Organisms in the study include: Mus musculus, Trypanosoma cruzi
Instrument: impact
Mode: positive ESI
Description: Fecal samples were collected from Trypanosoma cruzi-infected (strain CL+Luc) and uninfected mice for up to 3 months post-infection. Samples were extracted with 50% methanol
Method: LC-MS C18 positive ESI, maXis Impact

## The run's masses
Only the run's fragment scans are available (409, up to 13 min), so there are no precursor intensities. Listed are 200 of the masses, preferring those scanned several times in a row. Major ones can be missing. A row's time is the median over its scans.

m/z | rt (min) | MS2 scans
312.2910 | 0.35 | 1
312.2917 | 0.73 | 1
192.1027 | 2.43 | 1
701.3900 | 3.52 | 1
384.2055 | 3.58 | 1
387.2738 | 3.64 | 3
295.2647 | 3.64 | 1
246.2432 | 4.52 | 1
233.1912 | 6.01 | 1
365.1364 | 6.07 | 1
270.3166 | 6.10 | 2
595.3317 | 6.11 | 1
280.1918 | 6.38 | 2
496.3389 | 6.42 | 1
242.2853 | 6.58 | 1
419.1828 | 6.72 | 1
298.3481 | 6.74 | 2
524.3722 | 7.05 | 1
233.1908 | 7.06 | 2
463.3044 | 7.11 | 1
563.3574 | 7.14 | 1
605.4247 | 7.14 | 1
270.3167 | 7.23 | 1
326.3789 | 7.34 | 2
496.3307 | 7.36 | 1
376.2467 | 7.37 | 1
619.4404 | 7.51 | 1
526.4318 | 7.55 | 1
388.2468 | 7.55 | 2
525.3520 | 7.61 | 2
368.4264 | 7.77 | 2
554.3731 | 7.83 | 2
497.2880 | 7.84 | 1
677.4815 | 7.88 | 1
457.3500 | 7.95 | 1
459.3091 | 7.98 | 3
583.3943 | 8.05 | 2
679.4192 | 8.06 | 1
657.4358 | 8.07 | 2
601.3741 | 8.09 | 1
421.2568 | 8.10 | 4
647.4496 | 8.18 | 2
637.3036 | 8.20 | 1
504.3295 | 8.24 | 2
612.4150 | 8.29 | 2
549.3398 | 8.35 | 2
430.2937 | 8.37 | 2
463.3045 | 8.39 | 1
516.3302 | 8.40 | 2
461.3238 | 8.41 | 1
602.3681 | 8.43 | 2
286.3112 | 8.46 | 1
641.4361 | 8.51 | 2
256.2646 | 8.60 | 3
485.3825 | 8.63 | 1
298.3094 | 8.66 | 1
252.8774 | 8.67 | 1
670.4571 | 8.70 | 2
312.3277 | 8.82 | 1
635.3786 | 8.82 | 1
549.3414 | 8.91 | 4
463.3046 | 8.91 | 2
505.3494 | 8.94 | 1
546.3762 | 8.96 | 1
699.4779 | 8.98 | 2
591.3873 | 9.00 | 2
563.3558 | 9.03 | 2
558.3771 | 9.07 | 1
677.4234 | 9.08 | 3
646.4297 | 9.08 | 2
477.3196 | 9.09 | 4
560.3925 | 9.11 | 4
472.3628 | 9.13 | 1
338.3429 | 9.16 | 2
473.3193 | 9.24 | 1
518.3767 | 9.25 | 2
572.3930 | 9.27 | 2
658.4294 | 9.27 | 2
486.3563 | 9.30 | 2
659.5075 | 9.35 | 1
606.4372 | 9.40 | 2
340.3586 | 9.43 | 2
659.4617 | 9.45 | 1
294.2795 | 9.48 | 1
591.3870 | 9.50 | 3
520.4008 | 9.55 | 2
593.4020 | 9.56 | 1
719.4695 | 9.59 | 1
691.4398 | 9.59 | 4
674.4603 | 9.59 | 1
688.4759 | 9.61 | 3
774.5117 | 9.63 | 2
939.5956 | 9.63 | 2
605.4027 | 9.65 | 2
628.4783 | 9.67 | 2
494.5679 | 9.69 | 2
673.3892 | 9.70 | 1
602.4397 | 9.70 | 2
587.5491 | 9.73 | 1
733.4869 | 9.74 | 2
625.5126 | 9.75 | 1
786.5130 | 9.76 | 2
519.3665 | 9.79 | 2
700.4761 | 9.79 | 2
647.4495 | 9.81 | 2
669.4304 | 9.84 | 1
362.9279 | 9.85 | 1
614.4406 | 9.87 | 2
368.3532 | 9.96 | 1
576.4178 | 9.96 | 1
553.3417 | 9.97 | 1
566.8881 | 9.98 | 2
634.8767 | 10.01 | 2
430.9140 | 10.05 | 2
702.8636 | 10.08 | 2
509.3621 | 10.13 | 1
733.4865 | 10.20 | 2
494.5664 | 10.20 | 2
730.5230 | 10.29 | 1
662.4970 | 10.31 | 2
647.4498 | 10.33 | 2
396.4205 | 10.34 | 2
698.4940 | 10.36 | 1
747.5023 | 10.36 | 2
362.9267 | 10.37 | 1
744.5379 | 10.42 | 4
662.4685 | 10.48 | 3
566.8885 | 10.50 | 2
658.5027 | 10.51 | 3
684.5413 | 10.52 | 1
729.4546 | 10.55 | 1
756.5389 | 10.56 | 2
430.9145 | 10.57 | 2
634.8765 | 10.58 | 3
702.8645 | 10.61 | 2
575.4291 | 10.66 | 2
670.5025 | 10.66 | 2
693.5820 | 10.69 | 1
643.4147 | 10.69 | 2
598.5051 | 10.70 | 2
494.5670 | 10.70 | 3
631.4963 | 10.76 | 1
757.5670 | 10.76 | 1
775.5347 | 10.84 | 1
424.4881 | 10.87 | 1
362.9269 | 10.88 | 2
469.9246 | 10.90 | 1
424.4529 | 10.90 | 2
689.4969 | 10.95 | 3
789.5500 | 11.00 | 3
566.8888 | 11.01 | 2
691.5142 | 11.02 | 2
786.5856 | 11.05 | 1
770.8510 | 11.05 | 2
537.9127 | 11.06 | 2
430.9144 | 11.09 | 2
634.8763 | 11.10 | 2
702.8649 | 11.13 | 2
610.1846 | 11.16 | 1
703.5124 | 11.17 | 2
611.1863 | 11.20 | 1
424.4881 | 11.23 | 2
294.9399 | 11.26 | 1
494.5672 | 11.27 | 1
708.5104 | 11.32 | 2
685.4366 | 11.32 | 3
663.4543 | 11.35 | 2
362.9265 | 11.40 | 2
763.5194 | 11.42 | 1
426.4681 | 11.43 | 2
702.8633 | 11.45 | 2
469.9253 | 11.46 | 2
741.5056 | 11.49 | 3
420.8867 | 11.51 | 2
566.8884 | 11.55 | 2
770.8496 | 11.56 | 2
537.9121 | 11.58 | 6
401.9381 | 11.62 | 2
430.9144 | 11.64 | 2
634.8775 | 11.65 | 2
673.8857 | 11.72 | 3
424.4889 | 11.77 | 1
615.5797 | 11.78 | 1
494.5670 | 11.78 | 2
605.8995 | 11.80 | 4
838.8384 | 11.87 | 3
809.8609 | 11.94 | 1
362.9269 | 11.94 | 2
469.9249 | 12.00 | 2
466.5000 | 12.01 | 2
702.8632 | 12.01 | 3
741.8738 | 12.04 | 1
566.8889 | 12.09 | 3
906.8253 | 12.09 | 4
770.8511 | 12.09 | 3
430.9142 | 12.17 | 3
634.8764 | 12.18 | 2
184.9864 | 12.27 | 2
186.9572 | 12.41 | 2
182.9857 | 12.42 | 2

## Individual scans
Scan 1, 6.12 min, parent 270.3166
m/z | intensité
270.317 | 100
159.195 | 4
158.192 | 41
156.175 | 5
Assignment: Peaks explained: 158.192 C10H24N+, 156.175 C10H22N+. [M]+ of C18H40N, probably Dimethyldioctylammonium, CCCCCCCC[N+](C)(C)CCCCCCCC. Estimated probability 0.83. Likely class: Organonitrogen compounds.
Possible structures for C18H40N [M]+ (probability): 83% Dimethyldioctylammonium, CCCCCCCC[N+](C)(C)CCCCCCCC | 17% other

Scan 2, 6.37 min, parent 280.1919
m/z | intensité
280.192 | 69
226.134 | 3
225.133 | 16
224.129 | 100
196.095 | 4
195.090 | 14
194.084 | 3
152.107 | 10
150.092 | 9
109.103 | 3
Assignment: Fragments: 224.129 C12H18NO3+, 152.107 C9H14NO+, 150.092 C9H12NO+. C16H26NO3+; most likely C16H25NO3 as [M+H]+. No structure assigned. Estimated probability 0.97.

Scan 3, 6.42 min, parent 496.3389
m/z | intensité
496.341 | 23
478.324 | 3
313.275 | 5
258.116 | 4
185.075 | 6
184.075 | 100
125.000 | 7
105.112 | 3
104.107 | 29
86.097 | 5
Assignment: Fragment formulas: 184.075 C5H15NO4P+, 125.000 C2H6O4P+, 104.107 C5H14NO+, 86.097 C5H12N+. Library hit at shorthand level: LPC 16:0 | C24H51NO7P | [M]+. The spectrum gives chain length, not branching or attachment site. Class: lysophosphatidylcholine.

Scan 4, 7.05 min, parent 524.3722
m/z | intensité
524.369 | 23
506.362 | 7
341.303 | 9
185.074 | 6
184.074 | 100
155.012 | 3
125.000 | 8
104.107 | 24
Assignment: Fragments: 184.074 C5H15NO4P+, 125.000 C2H6O4P+, 104.107 C5H14NO+. Level 3: LPC 18:0 | C26H54NO7P | [M+H]+. The spectrum gives chain length, not branching or attachment site.

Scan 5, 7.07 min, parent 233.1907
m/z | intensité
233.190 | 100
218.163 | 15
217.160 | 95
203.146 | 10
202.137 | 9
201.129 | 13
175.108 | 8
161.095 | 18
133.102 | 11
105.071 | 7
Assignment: Fragment formulas: 217.160 C15H21O+, 203.146 C14H19O+, 133.102 C10H13+, 105.071 C8H9+. C16H25O+; most likely C16H24O as [M+H]+. No structure assigned. Estimated probability 0.79.
Possible structures for C16H24O [M+H]+ (probability): 10% 1-(3,5-ditert-butylphenyl)ethanone, CC(=O)c1cc(C(C)(C)C)cc(C(C)(C)C)c1 | 90% other

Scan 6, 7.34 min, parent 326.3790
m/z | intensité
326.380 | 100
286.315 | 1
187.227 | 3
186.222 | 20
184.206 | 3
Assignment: Fragments: 186.222 C12H28N+, 184.206 C12H26N+. [M]+ of C22H48N: Didecyl-dimethylammonium, CCCCCCCCCC[N+](C)(C)CCCCCCCCCC, or an isomer much like it. Estimated probability 0.96. Likely class: Organonitrogen compounds.

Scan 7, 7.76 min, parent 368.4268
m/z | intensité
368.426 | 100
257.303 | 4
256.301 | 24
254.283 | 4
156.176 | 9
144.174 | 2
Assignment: Peaks explained: 256.301 C17H38N+, 156.176 C10H22N+. [M]+ of C25H54N, probably methyltrioctylammonium, CCCCCCCC[N+](C)(CCCCCCCC)CCCCCCCC. Estimated probability 0.79. Likely class: Organonitrogen compounds.
Possible structures for C25H54N [M]+ (probability): 79% methyltrioctylammonium, CCCCCCCC[N+](C)(CCCCCCCC)CCCCCCCC | 21% other

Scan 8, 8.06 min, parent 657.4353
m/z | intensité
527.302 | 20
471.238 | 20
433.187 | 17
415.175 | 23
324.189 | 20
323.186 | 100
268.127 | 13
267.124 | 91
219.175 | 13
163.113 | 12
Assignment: Assigned ions: 527.302 C31H43O7+, 471.238 C27H35O7+, 433.187 C23H29O8+, 415.175 C23H27O7+, 323.186 C18H27O5+, 267.124 C14H19O5+. [M+H]+ of C39H60O8; best candidate, uncertain: CC(C)(C)c1cc(CCC(=O)OCC(CO)(CO)COC(=O)CCc2cc(C(C)(C)C)c(O)c(C(C)(C)C)c2)cc(C(C)(C)C)c1O. Estimated probability 0.65. Likely class: Benzene and substituted derivatives.
Possible structures for C39H60O8 [M+H]+ (probability): 65% CC(C)(C)c1cc(CCC(=O)OCC(CO)(CO)COC(=O)CCc2cc(C(C)(C)C)c(O)c(C(C)(C)C)c2)cc(C(C)(C)C)c1O | 7% CC(C)(C)c1cc(CCC(=O)OCC(C)(COC(=O)CCc2cc(C(C)(C)C)c(O)c(C(C)(C)C)c2)C(O)O)cc(C(C)(C)C)c1O | 28% other

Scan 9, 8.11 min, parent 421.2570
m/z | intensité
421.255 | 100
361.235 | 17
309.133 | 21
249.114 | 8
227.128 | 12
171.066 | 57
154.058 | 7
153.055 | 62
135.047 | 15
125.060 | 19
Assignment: Mass differences fit C2H4O2 to 361.235. Assigned ions: 309.133 C14H22NaO6+, 171.066 C8H11O4+, 153.055 C8H9O3+. C22H38NaO6+; most likely C22H38O6 as [M+Na]+. No structure assigned. Estimated probability 0.76.

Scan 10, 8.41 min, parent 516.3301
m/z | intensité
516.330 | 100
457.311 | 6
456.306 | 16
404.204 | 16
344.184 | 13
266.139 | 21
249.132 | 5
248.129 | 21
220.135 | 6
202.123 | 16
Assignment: Fragment formulas: 404.204 C20H31NNaO6+, 344.184 C18H27NNaO4+, 220.135 C13H18NO2+. C28H47NNaO6+; most likely C28H47NO6 as [M+Na]+. No structure assigned. Estimated probability 0.91.

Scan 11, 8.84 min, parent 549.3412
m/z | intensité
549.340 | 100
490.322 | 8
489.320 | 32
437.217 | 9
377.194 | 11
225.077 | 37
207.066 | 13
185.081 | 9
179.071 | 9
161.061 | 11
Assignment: C29H50NaO8+; most likely C29H50O8 as [M+Na]+. No structure assigned. Estimated probability 0.92. Likely class: Carboxylic acids and derivatives.

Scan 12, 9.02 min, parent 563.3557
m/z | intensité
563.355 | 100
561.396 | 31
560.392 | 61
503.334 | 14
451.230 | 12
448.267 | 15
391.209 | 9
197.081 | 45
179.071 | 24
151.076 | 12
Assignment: Mass differences fit C2H4O2 to 503.334. Peaks explained: 503.334 C28H48NaO6+, 179.071 C10H11O3+. C30H52NaO8+; most likely C30H52O8 as [M+Na]+. No structure assigned. Estimated probability 0.71.

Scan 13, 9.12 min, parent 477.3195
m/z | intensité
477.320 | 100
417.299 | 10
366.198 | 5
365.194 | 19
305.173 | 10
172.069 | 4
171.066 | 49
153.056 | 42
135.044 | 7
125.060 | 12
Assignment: Assigned ions: 365.194 C18H30NaO6+, 305.173 C16H26NaO4+, 171.066 C8H11O4+, 153.056 C8H9O3+, 135.044 C8H7O2+, 125.060 C7H9O2+. C26H46NaO6+; most likely C26H46O6 as [M+Na]+. No structure assigned. Estimated probability 0.90.
Possible structures for C26H46O6 [M+Na]+ (probability): 6% CCCCC(CC)COC(=O)C1CCC(OC(C)=O)CC1C(=O)OCC(CC)CCCC (in silico) | 4% CCCCC(CC)COC(=O)C1CC(OC(C)=O)CC(C(=O)OCC(CC)CCCC)C1 (in silico) | 90% other

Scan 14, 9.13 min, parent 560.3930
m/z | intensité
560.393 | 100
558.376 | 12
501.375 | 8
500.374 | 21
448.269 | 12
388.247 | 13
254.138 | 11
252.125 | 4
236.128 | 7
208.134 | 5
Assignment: Mass differences fit C2H4O2 to 500.374. C31H55NNaO6+; most likely C31H55NO6 as [M+Na]+. No structure assigned. Estimated probability 0.84.

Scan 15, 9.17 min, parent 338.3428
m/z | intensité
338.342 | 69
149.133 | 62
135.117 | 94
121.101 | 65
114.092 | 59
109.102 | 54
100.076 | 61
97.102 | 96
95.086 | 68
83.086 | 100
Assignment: Assigned product ions: 135.117 C10H15+, 97.102 C7H13+, 95.086 C7H11+, 83.086 C6H11+. C22H44NO+; most likely C22H43NO as [M+H]+. No structure assigned. Estimated probability 0.97.

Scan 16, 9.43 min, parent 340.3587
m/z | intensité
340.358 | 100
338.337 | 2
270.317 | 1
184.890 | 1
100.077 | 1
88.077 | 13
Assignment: Assigned product ions: 270.317 C18H40N+, 100.077 C5H10NO+, 88.077 C4H10NO+. C22H46NO+; most likely C22H45NO as [M+H]+. No structure assigned. Estimated probability 0.98.
Possible structures for C22H45NO [M+H]+ (probability): 11% N-octadecylbutanamide, CCCCCCCCCCCCCCCCCCNC(=O)CCC | 6% 4-octadecylmorpholine, CCCCCCCCCCCCCCCCCCN1CCOCC1 | 3% 2-methyl-N-octadecylpropanamide, CCCCCCCCCCCCCCCCCCNC(=O)C(C)C | 80% other

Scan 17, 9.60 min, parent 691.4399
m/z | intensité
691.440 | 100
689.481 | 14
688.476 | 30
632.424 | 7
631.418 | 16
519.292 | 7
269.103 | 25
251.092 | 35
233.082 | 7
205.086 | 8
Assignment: Mass differences fit C2H4O2 to 631.418. Fragment formulas: 631.418 C35H60NaO8+, 519.292 C27H44NaO8+. C37H64NaO10+; most likely C37H64O10 as [M+Na]+. No structure assigned. Estimated probability 0.75.

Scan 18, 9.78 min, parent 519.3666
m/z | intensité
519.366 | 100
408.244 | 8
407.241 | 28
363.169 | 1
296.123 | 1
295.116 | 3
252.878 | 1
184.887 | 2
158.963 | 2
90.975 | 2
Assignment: Assigned product ions: 407.241 C21H36NaO6+, 295.116 C13H20NaO6+. C29H52NaO6+; most likely C29H52O6 as [M+Na]+. No structure assigned. Estimated probability 0.80.

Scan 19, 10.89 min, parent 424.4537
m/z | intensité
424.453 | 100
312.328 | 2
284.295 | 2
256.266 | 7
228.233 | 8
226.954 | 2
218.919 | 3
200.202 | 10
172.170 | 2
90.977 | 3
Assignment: Fragments: 228.233 C14H30NO+, 200.202 C12H26NO+. C28H58NO+; most likely C28H57NO as [M+H]+. No structure assigned. Estimated probability 0.92. Likely class: Fatty Acyls.
Possible structures for C28H57NO [M+H]+ (probability): 46% N-hexadecyldodecanamide, CCCCCCCCCCCCCCCCNC(=O)CCCCCCCCCCC | 14% N-dodecylhexadecanamide, CCCCCCCCCCCCCCCC(=O)NCCCCCCCCCCCC | 7% N-octadecyldecanamide, CCCCCCCCCCCCCCCCCCNC(=O)CCCCCCCCC | 4% N-octylicosanamide, CCCCCCCCCCCCCCCCCCCC(=O)NCCCCCCCC | 3% N-tetradecyltetradecanamide, CCCCCCCCCCCCCCNC(=O)CCCCCCCCCCCCC | 26% other

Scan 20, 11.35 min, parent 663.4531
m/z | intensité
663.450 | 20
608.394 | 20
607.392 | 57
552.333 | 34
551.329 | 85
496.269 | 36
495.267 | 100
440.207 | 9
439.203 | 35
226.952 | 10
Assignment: The precursor loses C4H8 (butene) to 607.392. [M+H]+, C42H63O4P, CC(C)(C)c1cc(C(C)(C)C)ccc1OP(=O)(Oc1ccc(C(C)(C)C)cc1C(C)(C)C)Oc1ccc(C(C)(C)C)cc1C(C)(C)C, Tris(2,4-di-tert-butylphenyl)phosphate [level 2]

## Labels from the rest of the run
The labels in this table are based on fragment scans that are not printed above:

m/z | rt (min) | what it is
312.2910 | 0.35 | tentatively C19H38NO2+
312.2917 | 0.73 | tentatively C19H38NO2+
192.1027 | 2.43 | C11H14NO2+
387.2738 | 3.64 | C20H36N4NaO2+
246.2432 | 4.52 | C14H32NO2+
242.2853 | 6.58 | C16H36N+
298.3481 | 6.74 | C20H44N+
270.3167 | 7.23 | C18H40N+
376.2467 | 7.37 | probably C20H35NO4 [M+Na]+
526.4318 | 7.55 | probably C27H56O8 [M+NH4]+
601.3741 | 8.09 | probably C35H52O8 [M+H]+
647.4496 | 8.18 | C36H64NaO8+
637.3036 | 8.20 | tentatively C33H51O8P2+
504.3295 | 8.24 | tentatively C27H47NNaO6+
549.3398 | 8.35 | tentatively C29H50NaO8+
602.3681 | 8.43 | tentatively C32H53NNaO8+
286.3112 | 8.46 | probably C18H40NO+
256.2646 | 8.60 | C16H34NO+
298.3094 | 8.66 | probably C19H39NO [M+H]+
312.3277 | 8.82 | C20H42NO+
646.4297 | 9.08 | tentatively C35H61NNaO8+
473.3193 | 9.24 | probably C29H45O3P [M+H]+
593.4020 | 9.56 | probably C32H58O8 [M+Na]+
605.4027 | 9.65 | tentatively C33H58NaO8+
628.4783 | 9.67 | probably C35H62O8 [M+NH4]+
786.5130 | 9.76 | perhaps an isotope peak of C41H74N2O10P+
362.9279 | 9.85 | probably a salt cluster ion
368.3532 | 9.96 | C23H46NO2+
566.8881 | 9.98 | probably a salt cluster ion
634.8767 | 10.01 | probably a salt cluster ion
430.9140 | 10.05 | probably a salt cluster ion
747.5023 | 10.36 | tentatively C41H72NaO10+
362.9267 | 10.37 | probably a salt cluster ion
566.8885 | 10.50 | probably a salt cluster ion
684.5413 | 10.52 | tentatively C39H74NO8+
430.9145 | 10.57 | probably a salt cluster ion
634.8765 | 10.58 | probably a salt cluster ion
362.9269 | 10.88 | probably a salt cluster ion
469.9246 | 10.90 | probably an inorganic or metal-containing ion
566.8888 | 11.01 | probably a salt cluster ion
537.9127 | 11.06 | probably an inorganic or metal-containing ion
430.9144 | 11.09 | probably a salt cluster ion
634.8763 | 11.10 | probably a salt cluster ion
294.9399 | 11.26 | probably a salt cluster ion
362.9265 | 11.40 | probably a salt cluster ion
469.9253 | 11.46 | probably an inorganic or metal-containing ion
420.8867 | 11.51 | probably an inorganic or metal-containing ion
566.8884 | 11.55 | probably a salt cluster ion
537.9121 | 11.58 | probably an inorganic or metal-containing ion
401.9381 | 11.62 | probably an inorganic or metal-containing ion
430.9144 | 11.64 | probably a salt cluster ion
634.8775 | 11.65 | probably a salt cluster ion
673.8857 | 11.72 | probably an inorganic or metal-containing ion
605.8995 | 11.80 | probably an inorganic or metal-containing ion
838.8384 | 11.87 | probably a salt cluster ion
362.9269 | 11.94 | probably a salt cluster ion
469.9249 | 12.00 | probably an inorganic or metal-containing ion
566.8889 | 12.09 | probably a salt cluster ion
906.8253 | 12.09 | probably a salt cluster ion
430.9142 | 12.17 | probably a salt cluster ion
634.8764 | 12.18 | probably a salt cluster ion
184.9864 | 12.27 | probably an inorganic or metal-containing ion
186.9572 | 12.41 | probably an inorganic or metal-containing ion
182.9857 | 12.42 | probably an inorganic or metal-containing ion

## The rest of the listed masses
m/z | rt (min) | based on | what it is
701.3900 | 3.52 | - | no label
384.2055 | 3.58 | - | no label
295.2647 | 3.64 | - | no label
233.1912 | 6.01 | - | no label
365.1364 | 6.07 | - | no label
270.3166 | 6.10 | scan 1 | likely Dimethyldioctylammonium, C18H40N [M]+, usually a lab contaminant
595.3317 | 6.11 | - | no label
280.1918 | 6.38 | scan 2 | probably C16H25NO3 [M+H]+
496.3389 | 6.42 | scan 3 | putatively LPC 16:0, C24H51NO7P [M]+
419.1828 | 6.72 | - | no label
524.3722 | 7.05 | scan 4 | LPC 18:0, C26H54NO7P [M+H]+
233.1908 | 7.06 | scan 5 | probably C16H24O [M+H]+
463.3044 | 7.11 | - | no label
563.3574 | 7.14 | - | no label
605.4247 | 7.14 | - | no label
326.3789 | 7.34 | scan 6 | Didecyl-dimethylammonium or an isomer, C22H48N [M]+, usually a lab contaminant
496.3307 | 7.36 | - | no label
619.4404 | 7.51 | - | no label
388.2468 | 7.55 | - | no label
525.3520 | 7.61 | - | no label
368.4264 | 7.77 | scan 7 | likely methyltrioctylammonium, C25H54N [M]+, usually a lab contaminant
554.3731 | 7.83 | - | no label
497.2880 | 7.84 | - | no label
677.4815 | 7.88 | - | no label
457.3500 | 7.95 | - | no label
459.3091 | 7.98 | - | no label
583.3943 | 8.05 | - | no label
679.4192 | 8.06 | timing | probably [M+Na]+ of the molecule that gives 657.4358 (C39H60O8), usually a lab contaminant
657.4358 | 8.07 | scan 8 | tentatively CC(C)(C)c1cc(CCC(=O)OCC(CO)(CO)COC(=O)CCc2cc(C(C)(C)C)c(O)c(C(C)(C)C)c2)cc(C(C)(C)C)c1O, C39H60O8 [M+H]+, usually a lab contaminant
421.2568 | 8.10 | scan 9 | probably C22H38O6 [M+Na]+
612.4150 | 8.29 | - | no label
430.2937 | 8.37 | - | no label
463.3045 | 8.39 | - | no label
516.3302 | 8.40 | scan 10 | probably C28H47NO6 [M+Na]+
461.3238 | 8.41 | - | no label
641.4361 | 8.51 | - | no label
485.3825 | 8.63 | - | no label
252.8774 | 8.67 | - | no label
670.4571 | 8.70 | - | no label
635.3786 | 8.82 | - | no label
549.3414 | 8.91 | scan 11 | probably C29H50O8 [M+Na]+
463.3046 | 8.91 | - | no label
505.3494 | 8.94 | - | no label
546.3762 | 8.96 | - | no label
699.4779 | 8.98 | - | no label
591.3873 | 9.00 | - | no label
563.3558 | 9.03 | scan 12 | probably C30H52O8 [M+Na]+
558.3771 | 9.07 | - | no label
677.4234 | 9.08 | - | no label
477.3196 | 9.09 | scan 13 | probably C26H46O6 [M+Na]+
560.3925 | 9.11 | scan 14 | probably C31H55NO6 [M+Na]+
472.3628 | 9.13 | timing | probably [M+NH4]+ of the molecule that gives 477.3196 (C26H46O6)
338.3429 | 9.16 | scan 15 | probably C22H43NO [M+H]+
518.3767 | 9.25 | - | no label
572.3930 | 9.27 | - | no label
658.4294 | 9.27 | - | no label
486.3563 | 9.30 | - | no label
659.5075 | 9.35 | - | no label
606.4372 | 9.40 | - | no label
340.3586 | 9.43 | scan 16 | probably C22H45NO [M+H]+
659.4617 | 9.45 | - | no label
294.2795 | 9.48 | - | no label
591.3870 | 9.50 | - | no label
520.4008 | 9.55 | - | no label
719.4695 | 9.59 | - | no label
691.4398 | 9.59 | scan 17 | probably C37H64O10 [M+Na]+
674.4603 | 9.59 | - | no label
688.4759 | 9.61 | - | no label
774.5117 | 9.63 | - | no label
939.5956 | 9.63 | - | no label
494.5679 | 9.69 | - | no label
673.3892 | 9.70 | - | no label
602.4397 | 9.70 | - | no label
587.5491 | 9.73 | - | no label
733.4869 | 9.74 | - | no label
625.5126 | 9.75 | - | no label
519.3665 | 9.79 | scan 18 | probably C29H52O6 [M+Na]+
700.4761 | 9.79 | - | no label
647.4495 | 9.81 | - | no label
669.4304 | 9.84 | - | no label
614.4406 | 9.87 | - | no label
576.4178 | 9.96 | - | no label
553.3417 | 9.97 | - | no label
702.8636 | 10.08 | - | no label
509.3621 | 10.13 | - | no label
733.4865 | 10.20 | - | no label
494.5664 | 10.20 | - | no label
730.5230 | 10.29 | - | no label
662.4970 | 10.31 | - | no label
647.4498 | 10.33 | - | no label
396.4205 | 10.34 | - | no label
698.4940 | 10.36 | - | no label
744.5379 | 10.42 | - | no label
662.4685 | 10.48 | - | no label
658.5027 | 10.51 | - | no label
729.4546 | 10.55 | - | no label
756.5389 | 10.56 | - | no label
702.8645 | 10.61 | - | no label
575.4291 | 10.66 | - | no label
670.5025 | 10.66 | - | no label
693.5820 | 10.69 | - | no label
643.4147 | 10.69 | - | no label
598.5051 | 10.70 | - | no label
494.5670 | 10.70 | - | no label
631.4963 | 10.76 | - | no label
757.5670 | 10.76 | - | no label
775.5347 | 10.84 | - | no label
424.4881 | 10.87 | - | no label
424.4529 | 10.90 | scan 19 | probably C28H57NO [M+H]+
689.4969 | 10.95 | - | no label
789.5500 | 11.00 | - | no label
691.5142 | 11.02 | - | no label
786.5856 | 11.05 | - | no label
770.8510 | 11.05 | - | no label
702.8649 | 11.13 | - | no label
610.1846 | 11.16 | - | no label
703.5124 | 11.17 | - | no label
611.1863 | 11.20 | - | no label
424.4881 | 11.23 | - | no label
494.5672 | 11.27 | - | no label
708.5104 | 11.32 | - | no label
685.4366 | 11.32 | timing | probably [M+Na]+ of the molecule that gives 663.4543 (putatively Tris(2,4-di-tert-butylphenyl)phosphate), usually a lab contaminant
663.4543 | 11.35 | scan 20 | putatively Tris(2,4-di-tert-butylphenyl)phosphate, C42H63O4P [M+H]+, usually a lab contaminant
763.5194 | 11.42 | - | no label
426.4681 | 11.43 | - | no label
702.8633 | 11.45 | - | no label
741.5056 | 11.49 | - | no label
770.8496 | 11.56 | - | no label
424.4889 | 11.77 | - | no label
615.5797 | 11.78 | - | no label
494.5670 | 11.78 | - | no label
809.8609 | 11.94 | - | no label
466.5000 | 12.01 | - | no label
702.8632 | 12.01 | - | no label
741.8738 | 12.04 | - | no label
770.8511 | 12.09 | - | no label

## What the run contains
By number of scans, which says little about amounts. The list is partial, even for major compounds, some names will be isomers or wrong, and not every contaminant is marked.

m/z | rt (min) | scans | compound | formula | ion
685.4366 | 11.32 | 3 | putatively Tris(2,4-di-tert-butylphenyl)phosphate, usually a lab contaminant | C42H63O4P | probably [M+Na]+
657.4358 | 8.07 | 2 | tentatively CC(C)(C)c1cc(CCC(=O)OCC(CO)(CO)COC(=O)CCc2cc(C(C)(C)C)c(O)c(C(C)(C)C)c2)cc(C(C)(C)C)c1O, usually a lab contaminant | C39H60O8 | [M+H]+
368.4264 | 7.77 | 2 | likely methyltrioctylammonium, usually a lab contaminant | C25H54N | [M]+
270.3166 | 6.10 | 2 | likely Dimethyldioctylammonium, usually a lab contaminant | C18H40N | [M]+
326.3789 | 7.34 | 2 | Didecyl-dimethylammonium or an isomer, usually a lab contaminant | C22H48N | [M]+
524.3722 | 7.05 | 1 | LPC 18:0 | C26H54NO7P | [M+H]+
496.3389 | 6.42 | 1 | putatively LPC 16:0 | C24H51NO7P | [M]+